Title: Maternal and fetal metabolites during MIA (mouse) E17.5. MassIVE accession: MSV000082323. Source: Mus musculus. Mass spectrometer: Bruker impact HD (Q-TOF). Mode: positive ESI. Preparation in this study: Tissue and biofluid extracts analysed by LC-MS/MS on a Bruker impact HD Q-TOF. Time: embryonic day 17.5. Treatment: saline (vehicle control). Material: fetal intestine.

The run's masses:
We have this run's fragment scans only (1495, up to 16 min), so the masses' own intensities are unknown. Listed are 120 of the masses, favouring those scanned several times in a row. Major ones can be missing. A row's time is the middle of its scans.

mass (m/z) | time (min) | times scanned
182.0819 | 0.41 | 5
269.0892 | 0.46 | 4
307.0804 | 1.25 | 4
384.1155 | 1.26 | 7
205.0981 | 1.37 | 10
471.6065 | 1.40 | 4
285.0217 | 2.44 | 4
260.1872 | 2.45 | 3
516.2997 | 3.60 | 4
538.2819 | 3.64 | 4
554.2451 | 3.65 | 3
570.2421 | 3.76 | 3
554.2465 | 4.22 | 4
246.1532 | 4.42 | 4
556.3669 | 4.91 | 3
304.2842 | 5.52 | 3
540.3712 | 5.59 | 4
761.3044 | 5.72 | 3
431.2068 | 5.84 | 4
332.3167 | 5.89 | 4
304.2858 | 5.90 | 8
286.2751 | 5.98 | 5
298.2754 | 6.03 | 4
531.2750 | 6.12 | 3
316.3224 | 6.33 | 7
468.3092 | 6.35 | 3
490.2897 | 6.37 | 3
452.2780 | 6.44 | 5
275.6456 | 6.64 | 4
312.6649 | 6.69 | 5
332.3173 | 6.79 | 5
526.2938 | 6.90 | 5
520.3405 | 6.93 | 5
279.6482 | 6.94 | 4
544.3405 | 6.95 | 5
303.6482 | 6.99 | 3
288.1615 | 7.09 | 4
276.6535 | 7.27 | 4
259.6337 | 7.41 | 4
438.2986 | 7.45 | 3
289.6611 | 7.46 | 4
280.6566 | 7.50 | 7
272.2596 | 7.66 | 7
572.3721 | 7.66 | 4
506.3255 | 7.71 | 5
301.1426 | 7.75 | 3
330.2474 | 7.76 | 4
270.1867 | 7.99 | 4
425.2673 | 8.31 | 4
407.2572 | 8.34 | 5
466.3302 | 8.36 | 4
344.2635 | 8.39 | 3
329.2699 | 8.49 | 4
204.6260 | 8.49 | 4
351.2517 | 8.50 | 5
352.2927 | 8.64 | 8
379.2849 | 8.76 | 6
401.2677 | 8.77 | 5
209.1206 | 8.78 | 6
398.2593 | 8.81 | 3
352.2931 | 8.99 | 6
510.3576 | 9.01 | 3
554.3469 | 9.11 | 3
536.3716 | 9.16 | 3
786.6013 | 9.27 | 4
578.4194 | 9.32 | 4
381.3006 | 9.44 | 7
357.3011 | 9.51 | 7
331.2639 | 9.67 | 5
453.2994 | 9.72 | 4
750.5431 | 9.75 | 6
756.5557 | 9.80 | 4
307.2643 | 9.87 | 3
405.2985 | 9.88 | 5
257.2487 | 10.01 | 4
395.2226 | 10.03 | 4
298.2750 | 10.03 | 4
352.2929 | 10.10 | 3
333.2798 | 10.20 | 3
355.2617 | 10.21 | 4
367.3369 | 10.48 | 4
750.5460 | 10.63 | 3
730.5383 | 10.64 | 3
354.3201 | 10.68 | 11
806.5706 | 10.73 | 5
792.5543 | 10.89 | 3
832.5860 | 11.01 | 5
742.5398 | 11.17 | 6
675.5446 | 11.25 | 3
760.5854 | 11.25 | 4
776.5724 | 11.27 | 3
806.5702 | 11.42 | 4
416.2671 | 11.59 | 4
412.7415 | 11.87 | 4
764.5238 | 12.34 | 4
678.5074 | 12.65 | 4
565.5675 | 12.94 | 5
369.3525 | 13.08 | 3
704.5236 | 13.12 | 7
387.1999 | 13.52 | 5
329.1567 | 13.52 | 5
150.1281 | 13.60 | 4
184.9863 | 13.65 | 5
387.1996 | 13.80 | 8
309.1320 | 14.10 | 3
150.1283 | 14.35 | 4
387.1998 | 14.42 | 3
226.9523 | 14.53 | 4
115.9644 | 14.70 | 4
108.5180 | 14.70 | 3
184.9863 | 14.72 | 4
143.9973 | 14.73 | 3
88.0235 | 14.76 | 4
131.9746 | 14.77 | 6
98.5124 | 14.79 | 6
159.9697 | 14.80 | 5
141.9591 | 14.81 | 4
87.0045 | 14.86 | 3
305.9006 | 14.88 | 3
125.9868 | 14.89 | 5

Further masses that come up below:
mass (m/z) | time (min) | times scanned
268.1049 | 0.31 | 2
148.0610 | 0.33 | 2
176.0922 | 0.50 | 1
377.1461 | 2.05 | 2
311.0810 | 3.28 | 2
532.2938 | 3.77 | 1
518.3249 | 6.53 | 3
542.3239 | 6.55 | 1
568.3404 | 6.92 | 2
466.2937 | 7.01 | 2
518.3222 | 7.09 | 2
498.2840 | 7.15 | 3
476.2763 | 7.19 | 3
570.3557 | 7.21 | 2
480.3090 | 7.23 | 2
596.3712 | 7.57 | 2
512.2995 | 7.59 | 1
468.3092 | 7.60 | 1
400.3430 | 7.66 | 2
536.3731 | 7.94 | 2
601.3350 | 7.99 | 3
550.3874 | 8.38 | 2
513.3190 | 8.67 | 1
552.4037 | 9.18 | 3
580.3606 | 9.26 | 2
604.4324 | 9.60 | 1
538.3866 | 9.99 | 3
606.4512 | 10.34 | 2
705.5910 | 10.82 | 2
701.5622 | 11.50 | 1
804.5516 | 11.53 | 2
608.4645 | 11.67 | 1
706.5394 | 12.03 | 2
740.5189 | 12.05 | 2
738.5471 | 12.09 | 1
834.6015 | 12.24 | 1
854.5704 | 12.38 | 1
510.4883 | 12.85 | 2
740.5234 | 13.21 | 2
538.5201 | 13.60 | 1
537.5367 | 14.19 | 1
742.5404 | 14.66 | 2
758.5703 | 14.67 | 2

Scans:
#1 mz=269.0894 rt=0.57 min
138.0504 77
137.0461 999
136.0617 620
C10H12N4O5, seen as [M+H]+; assigned to Inosine, O=c1nc[nH]c2c1ncn2C1OC(CO)C(O)C1O. Likely class: Purine nucleosides.
Ranked candidates for C10H12N4O5 [M+H]+: Inosine, O=c1nc[nH]c2c1ncn2C1OC(CO)C(O)C1O, p=0.91; none of these, p=0.09
Assigned peaks: 137.0461 = C5H5N4O+ (*n1cnc2c(=O)nc[nH]c21); 136.0617 = C4H10NO4+ loss of C6H3N3O

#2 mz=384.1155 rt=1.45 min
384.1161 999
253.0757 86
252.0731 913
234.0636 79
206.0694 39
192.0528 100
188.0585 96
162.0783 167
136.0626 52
S-N6-succinyladenosine, C14H17N5O8, [M+H]+, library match (level 2). SMILES O=C(O)CC(Nc1ncnc2c1ncn2C1OC(CO)C(O)C1O)C(=O)O. Class: Purine nucleosides.
Assigned peaks: 384.1161 = C14H18N5O8+ precursor; 234.0636 = C9H8N5O3+ loss of C5H10O5; 192.0528 = C7H6N5O2+ loss of C7H12O6; 188.0585 = C8H6N5O+ loss of C6H12O7; 162.0783 = C7H8N5+; 136.0626 = C5H6N5+ protonated adenine

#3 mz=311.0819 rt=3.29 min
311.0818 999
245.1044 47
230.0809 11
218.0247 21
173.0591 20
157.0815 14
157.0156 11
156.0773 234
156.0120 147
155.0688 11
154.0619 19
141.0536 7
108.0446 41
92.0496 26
Sulfadimethoxine, C12H14N4O4S, [M+H]+, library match (level 2). SMILES COc1cc(NS(=O)(=O)c2ccc(N)cc2)nc(OC)n1 Ambiguous: Sulfadoxine (COc1ncnc(NS(=O)(=O)c2ccc(N)cc2)c1OC) fits too. Class: Benzene and substituted derivatives.
Assigned peaks: 311.0818 = C12H15N4O4S+ precursor; 245.1044 = C12H13N4O2+ loss of H2O2S; 218.0247 = C6H8N3O4S+ loss of C6H7N; 156.0773 = C6H10N3O2+ loss of C6H5NO2S; 156.0120 = C6H6NO2S+ loss of C6H9N3O2; 154.0619 = C6H8N3O2+ loss of C6H7NO2S; 108.0446 = C6H6NO+; 92.0496 = C6H6N+

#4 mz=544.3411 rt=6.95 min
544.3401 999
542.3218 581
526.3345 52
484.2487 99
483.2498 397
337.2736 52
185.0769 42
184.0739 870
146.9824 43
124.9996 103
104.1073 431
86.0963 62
Lipid LPC 20:4 (C28H50NO7P, [M+H]+); chains and positions are not fixed.
Assigned peaks: 544.3401 = C28H51NO7P+ precursor; 526.3345 = C28H49NO6P+ loss of H2O; 184.0739 = C5H15NO4P+; 124.9996 = C2H6O4P+; 104.1073 = C5H14NO+; 86.0963 = C5H12N+

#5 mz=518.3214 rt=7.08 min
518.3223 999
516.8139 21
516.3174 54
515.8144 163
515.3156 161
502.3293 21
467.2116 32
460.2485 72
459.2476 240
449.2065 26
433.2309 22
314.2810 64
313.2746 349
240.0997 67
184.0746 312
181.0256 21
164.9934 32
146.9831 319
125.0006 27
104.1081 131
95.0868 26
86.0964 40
Lipid LPC 16:0 (C24H50NO7P, [M+Na]+); chains and positions are not fixed.
Assigned peaks: 518.3223 = C24H50NNaO7P+ precursor; 313.2746 = C19H37O3+; 164.9934 = C2H7NaO5P+; 146.9831 = C2H5NaO4P+; 104.1081 = C5H14NO+; 95.0868 = C7H11+; 86.0964 = C5H12N+

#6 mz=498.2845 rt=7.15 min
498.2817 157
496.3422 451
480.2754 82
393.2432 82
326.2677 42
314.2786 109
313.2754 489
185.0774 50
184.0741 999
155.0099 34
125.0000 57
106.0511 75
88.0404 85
Lipid LPS 16:0 (C22H44NO9P, [M+H]+); chains and positions are not fixed.
Assigned peaks: 498.2817 = C22H45NO9P+ precursor; 480.2754 = C22H43NO8P+ loss of H2O; 393.2432 = C19H38O6P+ loss of C3H7NO3; 313.2754 = C19H37O3+ loss of C3H8NO6P; 184.0741 = C5H15NO4P+; 125.0000 = C2H6O4P+; 106.0511 = C3H8NO3+; 88.0404 = C3H6NO2+

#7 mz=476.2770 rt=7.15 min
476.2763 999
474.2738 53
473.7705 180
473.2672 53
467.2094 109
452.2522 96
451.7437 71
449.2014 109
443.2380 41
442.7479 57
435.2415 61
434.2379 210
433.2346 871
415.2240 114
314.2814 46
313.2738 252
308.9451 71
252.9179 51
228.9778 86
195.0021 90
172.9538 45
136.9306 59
Probably LPE 16:0, C21H44NO7P, as [M+Na]+.
Assigned peaks: 433.2346 = C19H39NaO7P+ loss of C2H5N; 415.2240 = C19H37NaO6P+ loss of C2H7NO; 313.2738 = C19H37O3+ loss of C2H7NNaO4P

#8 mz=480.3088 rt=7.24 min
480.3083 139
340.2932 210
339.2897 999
[M+H]+ of LPE 18:1, C23H46NO7P (rule-based lipid annotation).
Assigned peaks: 480.3083 = C23H47NO7P+ precursor; 339.2897 = C21H39O3+ loss of C2H8NO4P

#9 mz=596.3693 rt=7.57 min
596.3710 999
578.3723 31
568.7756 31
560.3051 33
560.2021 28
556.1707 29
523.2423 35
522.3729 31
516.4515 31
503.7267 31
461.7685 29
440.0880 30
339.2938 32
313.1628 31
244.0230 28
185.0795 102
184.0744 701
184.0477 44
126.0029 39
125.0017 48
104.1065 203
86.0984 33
Level 3: LPC 24:6 | C32H54NO7P | [M+H]+.
Assigned peaks: 596.3710 = C32H55NO7P+ precursor; 522.3729 = C30H53NO4P+ loss of C2H2O3; 184.0744 = C5H15NO4P+; 104.1065 = C5H14NO+

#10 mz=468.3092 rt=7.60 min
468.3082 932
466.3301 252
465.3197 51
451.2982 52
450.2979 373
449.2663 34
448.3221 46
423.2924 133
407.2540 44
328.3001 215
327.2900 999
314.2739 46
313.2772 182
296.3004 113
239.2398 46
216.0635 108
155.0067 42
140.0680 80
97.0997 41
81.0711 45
Fragments are those of a lysophosphatidylethanolamine. Mass fits LPE 17:0, C22H46NO7P, as [M+H]+.
Assigned peaks: 468.3082 = C22H47NO7P+ precursor; 327.2900 = C20H39O3+ loss of C2H8NO4P; 216.0635 = C5H15NO6P+; 81.0711 = C6H9+

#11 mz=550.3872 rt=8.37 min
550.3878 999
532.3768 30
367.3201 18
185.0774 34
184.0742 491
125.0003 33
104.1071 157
[M+H]+ of LPC 20:1, C28H56NO7P (rule-based lipid annotation).
Assigned peaks: 550.3878 = C28H57NO7P+ precursor; 532.3768 = C28H55NO6P+ loss of H2O; 184.0742 = C5H15NO4P+; 125.0003 = C2H6O4P+; 104.1071 = C5H14NO+

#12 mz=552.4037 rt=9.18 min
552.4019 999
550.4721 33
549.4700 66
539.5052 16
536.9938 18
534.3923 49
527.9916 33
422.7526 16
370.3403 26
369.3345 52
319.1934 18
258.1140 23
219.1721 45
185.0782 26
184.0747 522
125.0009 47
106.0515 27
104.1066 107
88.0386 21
Level 3: LPC 20:0 | C28H58NO7P | [M+H]+. The spectrum gives chain length, not branching or attachment site.
Assigned peaks: 552.4019 = C28H59NO7P+ precursor; 534.3923 = C28H57NO6P+ loss of H2O; 184.0747 = C5H15NO4P+; 125.0009 = C2H6O4P+; 104.1066 = C5H14NO+

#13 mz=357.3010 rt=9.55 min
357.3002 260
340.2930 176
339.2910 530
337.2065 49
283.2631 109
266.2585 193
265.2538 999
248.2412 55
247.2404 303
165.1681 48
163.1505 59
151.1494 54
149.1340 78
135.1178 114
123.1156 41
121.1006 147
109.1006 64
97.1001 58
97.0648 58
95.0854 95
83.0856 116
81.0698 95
[M+H]+ of MG 18:1, C21H40O4; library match, given at the level the spectrum supports. Compound class: monoacylglycerol.
Assigned peaks: 357.3002 = C21H41O4+ precursor; 339.2910 = C21H39O3+ loss of H2O; 265.2538 = C18H33O+ loss of C3H8O3; 151.1494 = C11H19+; 149.1340 = C11H17+; 135.1178 = C10H15+; 97.0648 = C6H9O+; 95.0854 = C7H11+; 83.0856 = C6H11+; 81.0698 = C6H9+

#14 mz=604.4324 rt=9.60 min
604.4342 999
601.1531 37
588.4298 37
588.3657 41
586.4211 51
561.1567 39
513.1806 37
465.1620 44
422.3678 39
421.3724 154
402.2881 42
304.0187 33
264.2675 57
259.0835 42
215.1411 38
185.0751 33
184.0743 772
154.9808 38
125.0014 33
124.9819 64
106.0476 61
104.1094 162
Probably PC O-24:2, C32H62NO7P, as [M+H]+.
Assigned peaks: 604.4342 = C32H63NO7P+ precursor; 421.3724 = C30H47N+•; 184.0743 = C5H15NO4P+; 125.0014 = C2H6O4P+

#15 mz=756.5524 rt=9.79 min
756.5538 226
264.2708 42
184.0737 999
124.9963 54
[M+H]+ of PC 34:3, C42H78NO8P (rule-based lipid annotation). Only the total of carbons and double bonds is known.
Assigned peaks: 756.5538 = C42H79NO8P+ precursor; 264.2708 = C18H34N+; 184.0737 = C5H15NO4P+

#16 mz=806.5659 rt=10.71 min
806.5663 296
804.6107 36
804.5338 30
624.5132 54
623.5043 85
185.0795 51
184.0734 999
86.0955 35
Level 3: PC 38:6 | C46H80NO8P | [M+H]+.
Assigned peaks: 806.5663 = C46H81NO8P+ precursor; 624.5132 = C37H71NO4P+ loss of C9H10O4; 184.0734 = C5H15NO4P+

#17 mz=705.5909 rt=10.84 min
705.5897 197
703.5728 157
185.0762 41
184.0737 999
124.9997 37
[M+H]+ of SM 34:0;O2, C39H81N2O6P (rule-based lipid annotation).
Assigned peaks: 705.5897 = C39H82N2O6P+ precursor; 184.0737 = C5H15NO4P+

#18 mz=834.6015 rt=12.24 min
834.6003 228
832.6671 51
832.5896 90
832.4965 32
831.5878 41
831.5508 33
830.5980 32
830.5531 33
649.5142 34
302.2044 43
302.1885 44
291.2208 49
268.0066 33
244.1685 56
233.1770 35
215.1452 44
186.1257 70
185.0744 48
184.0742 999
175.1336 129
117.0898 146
Probably PC 40:6, C48H84NO8P, as [M+H]+.
Assigned peaks: 834.6003 = C48H85NO8P+ precursor; 302.1885 = C15H29NO3P+; 184.0742 = C5H15NO4P+; 175.1336 = C9H19O3+

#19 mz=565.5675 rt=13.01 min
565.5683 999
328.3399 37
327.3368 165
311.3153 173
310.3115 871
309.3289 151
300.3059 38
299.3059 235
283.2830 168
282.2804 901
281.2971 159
[M+H]+ of C36H72N2O2; a weak lead is N-[2-(hexadecanoylamino)ethyl]octadecanamide, CCCCCCCCCCCCCCCCCC(=O)NCCNC(=O)CCCCCCCCCCCCCCC or something close to it. Likely class: Fatty Acyls.
Ranked candidates for C36H72N2O2 [M+H]+: N-[2-(hexadecanoylamino)ethyl]octadecanamide, CCCCCCCCCCCCCCCCCC(=O)NCCNC(=O)CCCCCCCCCCCCCCC, p=0.43; none of these, p=0.57
Assigned peaks: 565.5683 = C36H73N2O2+ precursor; 310.3115 = C20H40NO+; 309.3289 = C20H41N2+; 299.3059 = C18H39N2O+; 282.2804 = C18H36NO+; 281.2971 = C18H37N2+

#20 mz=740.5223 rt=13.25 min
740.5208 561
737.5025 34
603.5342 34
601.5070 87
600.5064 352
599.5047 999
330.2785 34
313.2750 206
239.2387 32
PE 36:4, C41H74NO8P, [M+H]+; phosphatidylethanolamine by its class-specific fragments.
Assigned peaks: 740.5208 = C41H75NO8P+ precursor; 599.5047 = C39H67O4+ loss of C2H8NO4P; 313.2750 = C19H37O3+

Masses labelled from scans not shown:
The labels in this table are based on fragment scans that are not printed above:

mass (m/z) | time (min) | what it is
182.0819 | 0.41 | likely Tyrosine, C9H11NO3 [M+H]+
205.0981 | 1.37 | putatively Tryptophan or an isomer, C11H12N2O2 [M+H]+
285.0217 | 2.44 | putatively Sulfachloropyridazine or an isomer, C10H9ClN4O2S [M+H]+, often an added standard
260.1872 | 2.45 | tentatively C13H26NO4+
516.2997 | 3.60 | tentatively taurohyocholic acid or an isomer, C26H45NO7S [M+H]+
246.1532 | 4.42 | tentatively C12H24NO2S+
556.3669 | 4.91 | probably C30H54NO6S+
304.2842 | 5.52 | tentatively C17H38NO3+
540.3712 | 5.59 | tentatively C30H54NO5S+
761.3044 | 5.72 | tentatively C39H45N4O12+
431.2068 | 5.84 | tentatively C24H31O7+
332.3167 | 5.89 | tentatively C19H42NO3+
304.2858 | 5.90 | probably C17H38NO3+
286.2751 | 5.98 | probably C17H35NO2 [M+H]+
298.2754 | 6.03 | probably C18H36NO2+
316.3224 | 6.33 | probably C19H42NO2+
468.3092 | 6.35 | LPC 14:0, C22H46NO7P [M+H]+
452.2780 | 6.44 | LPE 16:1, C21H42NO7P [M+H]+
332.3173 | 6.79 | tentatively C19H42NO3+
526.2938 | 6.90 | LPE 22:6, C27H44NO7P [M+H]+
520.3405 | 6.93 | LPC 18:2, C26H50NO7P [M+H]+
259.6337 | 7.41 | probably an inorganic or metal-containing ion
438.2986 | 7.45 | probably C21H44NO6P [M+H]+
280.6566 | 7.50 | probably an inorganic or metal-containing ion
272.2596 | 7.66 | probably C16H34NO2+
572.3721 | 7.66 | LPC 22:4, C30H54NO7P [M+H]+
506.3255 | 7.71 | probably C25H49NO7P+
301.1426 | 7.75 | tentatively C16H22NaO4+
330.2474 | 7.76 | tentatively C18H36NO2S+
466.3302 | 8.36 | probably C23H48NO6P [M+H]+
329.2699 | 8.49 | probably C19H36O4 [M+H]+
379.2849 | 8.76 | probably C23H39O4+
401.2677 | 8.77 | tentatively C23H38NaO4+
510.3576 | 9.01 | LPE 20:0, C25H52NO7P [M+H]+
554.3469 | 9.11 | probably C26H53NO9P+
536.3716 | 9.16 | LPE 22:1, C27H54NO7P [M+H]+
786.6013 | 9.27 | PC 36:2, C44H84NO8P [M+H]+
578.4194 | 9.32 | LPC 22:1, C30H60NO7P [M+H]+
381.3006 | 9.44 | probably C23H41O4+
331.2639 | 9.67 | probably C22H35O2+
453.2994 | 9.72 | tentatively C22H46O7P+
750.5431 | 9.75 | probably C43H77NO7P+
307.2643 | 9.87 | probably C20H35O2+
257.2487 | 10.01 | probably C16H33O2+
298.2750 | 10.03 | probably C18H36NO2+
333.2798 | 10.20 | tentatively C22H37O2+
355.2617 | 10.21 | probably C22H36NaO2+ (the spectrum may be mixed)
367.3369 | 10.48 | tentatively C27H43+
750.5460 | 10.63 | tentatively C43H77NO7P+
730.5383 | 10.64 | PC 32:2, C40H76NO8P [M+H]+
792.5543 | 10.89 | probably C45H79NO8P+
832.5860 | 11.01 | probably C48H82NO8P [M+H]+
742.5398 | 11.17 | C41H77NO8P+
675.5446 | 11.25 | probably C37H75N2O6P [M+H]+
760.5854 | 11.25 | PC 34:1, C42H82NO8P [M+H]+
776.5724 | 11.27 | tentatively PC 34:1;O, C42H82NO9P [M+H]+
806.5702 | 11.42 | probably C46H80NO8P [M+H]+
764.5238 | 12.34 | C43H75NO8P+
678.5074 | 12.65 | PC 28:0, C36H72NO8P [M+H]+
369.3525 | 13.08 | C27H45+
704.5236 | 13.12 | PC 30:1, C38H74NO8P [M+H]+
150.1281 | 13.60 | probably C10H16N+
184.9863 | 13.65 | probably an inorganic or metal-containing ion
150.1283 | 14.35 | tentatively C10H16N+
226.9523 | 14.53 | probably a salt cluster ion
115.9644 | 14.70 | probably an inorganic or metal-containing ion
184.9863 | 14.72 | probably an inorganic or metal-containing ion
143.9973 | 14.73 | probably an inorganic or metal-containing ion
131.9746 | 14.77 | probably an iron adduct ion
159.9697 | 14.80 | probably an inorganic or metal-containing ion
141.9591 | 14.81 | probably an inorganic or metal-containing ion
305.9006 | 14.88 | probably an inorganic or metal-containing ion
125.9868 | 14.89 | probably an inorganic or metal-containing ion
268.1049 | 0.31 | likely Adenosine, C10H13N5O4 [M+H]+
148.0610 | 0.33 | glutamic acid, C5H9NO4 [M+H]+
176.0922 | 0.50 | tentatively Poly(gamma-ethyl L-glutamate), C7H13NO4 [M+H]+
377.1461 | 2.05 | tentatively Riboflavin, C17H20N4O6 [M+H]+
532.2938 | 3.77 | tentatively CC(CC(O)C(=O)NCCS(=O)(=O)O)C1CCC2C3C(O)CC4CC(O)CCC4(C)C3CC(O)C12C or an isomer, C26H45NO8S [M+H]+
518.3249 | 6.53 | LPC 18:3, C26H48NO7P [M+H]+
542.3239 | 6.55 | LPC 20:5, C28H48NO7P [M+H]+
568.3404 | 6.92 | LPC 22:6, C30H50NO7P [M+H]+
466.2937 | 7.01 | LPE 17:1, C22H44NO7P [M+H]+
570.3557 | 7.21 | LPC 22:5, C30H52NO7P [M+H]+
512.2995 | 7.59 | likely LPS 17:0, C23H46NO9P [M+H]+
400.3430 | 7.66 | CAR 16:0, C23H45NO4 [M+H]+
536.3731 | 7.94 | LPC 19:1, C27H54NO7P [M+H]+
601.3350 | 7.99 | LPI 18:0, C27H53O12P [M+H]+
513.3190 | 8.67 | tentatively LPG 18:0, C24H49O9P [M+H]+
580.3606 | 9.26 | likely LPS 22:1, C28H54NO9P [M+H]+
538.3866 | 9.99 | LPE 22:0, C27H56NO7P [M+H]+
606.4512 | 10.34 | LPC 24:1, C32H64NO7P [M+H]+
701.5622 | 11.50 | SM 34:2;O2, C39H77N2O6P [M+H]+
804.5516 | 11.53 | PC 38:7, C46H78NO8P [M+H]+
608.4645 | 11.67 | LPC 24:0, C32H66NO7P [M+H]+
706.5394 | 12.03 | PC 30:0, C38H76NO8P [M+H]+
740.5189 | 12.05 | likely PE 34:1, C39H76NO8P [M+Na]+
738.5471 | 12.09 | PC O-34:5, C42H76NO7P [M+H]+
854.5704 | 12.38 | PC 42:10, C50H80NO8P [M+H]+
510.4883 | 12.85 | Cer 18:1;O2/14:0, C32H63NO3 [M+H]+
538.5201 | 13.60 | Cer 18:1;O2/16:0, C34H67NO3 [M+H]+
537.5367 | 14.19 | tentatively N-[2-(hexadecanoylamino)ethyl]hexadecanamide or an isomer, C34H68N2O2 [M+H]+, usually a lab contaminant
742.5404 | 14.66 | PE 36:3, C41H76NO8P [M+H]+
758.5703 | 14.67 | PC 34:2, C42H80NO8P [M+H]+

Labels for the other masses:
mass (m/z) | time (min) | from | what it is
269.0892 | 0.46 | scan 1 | Inosine, C10H12N4O5 [M+H]+
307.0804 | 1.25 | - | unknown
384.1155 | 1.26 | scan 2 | putatively S-N6-succinyladenosine, C14H17N5O8 [M+H]+
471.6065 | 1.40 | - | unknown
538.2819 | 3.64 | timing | probably [M+Na]+ of the molecule that gives 516.2997 (tentatively taurohyocholic acid or an isomer)
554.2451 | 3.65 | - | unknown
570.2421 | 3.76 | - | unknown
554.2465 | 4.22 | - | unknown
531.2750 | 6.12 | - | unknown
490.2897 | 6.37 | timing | probably [M+Na]+ of the molecule that gives 468.3092 (LPC 14:0)
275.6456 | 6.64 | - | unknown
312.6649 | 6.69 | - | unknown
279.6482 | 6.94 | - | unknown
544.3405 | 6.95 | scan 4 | LPC 20:4, C28H50NO7P [M+H]+
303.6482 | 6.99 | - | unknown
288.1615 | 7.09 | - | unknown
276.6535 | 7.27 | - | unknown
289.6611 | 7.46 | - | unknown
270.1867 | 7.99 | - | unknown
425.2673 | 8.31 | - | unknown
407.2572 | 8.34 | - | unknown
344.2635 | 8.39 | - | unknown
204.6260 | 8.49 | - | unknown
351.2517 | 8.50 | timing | probably [M+Na]+ of the molecule that gives 329.2699 (C19H36O4)
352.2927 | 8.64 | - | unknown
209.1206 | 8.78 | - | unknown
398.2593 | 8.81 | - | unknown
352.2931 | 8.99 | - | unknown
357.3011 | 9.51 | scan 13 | putatively MG 18:1, C21H40O4 [M+H]+
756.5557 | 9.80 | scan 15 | PC 34:3, C42H78NO8P [M+H]+
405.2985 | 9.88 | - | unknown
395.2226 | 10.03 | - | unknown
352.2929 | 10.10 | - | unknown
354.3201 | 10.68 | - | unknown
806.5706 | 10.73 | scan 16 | PC 38:6, C46H80NO8P [M+H]+
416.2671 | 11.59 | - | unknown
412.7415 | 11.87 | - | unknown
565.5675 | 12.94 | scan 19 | tentatively N-[2-(hexadecanoylamino)ethyl]octadecanamide or an isomer, C36H72N2O2 [M+H]+, usually a lab contaminant
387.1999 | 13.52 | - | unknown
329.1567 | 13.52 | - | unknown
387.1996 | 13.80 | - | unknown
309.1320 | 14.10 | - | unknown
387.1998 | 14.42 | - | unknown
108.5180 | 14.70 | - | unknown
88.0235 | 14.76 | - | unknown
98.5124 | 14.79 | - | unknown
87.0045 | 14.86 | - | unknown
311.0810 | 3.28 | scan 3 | putatively Sulfadimethoxine or an isomer, C12H14N4O4S [M+H]+, often an added standard
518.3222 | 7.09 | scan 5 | LPC 16:0, C24H50NO7P [M+Na]+
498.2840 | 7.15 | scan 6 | LPS 16:0, C22H44NO9P [M+H]+
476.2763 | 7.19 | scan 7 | likely LPE 16:0, C21H44NO7P [M+Na]+
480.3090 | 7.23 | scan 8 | LPE 18:1, C23H46NO7P [M+H]+
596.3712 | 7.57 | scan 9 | LPC 24:6, C32H54NO7P [M+H]+
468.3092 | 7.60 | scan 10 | LPE 17:0, C22H46NO7P [M+H]+
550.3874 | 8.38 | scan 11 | LPC 20:1, C28H56NO7P [M+H]+
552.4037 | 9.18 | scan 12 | LPC 20:0, C28H58NO7P [M+H]+
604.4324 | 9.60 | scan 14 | likely PC O-24:2, C32H62NO7P [M+H]+
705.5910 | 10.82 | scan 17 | SM 34:0;O2, C39H81N2O6P [M+H]+
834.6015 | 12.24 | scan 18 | likely PC 40:6, C48H84NO8P [M+H]+
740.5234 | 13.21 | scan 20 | PE 36:4, C41H74NO8P [M+H]+

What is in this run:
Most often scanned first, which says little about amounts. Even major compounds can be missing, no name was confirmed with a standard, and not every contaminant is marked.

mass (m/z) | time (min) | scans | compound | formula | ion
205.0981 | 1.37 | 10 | putatively Tryptophan or an isomer | C11H12N2O2 | [M+H]+
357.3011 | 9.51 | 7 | putatively MG 18:1 | C21H40O4 | [M+H]+
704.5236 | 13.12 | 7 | PC 30:1 | C38H74NO8P | [M+H]+
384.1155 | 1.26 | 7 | putatively S-N6-succinyladenosine | C14H17N5O8 | [M+H]+
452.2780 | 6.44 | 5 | LPE 16:1 | C21H42NO7P | [M+H]+
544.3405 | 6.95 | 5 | LPC 20:4 | C28H50NO7P | [M+H]+
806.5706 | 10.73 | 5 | PC 38:6 | C46H80NO8P | [M+H]+
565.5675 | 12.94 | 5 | tentatively N-[2-(hexadecanoylamino)ethyl]octadecanamide or an isomer, usually a lab contaminant | C36H72N2O2 | [M+H]+
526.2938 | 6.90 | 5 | LPE 22:6 | C27H44NO7P | [M+H]+
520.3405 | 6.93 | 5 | LPC 18:2 | C26H50NO7P | [M+H]+
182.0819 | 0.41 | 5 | likely Tyrosine | C9H11NO3 | [M+H]+
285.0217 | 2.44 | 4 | putatively Sulfachloropyridazine or an isomer, often an added standard | C10H9ClN4O2S | [M+H]+
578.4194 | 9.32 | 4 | LPC 22:1 | C30H60NO7P | [M+H]+
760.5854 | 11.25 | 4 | PC 34:1 | C42H82NO8P | [M+H]+
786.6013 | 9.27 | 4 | PC 36:2 | C44H84NO8P | [M+H]+
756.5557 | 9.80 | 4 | PC 34:3 | C42H78NO8P | [M+H]+
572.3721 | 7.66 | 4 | LPC 22:4 | C30H54NO7P | [M+H]+
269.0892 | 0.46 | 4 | Inosine | C10H12N4O5 | [M+H]+
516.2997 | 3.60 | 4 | tentatively taurohyocholic acid or an isomer | C26H45NO7S | [M+H]+
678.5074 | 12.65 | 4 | PC 28:0 | C36H72NO8P | [M+H]+
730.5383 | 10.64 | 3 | PC 32:2 | C40H76NO8P | [M+H]+
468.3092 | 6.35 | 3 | LPC 14:0 | C22H46NO7P | [M+H]+
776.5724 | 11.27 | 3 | tentatively PC 34:1;O | C42H82NO9P | [M+H]+
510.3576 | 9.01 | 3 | LPE 20:0 | C25H52NO7P | [M+H]+
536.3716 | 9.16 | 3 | LPE 22:1 | C27H54NO7P | [M+H]+
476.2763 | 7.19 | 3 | likely LPE 16:0 | C21H44NO7P | [M+Na]+
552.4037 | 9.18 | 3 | LPC 20:0 | C28H58NO7P | [M+H]+
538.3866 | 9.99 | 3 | LPE 22:0 | C27H56NO7P | [M+H]+
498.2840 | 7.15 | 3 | LPS 16:0 | C22H44NO9P | [M+H]+
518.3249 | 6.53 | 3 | LPC 18:3 | C26H48NO7P | [M+H]+
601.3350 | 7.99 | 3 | LPI 18:0 | C27H53O12P | [M+H]+
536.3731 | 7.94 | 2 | LPC 19:1 | C27H54NO7P | [M+H]+
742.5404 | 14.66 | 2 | PE 36:3 | C41H76NO8P | [M+H]+
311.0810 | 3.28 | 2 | putatively Sulfadimethoxine or an isomer, often an added standard | C12H14N4O4S | [M+H]+
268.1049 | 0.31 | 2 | likely Adenosine | C10H13N5O4 | [M+H]+
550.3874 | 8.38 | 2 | LPC 20:1 | C28H56NO7P | [M+H]+
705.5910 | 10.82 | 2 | SM 34:0;O2 | C39H81N2O6P | [M+H]+
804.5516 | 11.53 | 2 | PC 38:7 | C46H78NO8P | [M+H]+
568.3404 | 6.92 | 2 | LPC 22:6 | C30H50NO7P | [M+H]+
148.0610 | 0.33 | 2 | glutamic acid | C5H9NO4 | [M+H]+
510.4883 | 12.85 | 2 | Cer 18:1;O2/14:0 | C32H63NO3 | [M+H]+
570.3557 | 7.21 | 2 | LPC 22:5 | C30H52NO7P | [M+H]+
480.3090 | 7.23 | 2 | LPE 18:1 | C23H46NO7P | [M+H]+
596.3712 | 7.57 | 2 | LPC 24:6 | C32H54NO7P | [M+H]+
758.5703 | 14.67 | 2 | PC 34:2 | C42H80NO8P | [M+H]+
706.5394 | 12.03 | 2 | PC 30:0 | C38H76NO8P | [M+H]+
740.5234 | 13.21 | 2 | PE 36:4 | C41H74NO8P | [M+H]+
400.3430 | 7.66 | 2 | CAR 16:0 | C23H45NO4 | [M+H]+
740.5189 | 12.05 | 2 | likely PE 34:1 | C39H76NO8P | [M+Na]+
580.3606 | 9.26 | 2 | likely LPS 22:1 | C28H54NO9P | [M+H]+
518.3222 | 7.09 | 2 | LPC 16:0 | C24H50NO7P | [M+Na]+
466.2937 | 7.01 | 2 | LPE 17:1 | C22H44NO7P | [M+H]+
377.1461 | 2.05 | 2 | tentatively Riboflavin | C17H20N4O6 | [M+H]+
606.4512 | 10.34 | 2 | LPC 24:1 | C32H64NO7P | [M+H]+
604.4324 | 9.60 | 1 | likely PC O-24:2 | C32H62NO7P | [M+H]+
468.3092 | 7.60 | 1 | LPE 17:0 | C22H46NO7P | [M+H]+
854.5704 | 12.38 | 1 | PC 42:10 | C50H80NO8P | [M+H]+
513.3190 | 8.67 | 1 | tentatively LPG 18:0 | C24H49O9P | [M+H]+
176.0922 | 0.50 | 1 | tentatively Poly(gamma-ethyl L-glutamate) | C7H13NO4 | [M+H]+
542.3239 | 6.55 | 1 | LPC 20:5 | C28H48NO7P | [M+H]+
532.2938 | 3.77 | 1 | tentatively CC(CC(O)C(=O)NCCS(=O)(=O)O)C1CCC2C3C(O)CC4CC(O)CCC4(C)C3CC(O)C12C or an isomer | C26H45NO8S | [M+H]+
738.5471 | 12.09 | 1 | PC O-34:5 | C42H76NO7P | [M+H]+
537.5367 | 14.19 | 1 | tentatively N-[2-(hexadecanoylamino)ethyl]hexadecanamide or an isomer, usually a lab contaminant | C34H68N2O2 | [M+H]+
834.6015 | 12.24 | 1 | likely PC 40:6 | C48H84NO8P | [M+H]+
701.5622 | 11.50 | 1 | SM 34:2;O2 | C39H77N2O6P | [M+H]+
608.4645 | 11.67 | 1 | LPC 24:0 | C32H66NO7P | [M+H]+
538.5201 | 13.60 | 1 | Cer 18:1;O2/16:0 | C34H67NO3 | [M+H]+
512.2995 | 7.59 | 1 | likely LPS 17:0 | C23H46NO9P | [M+H]+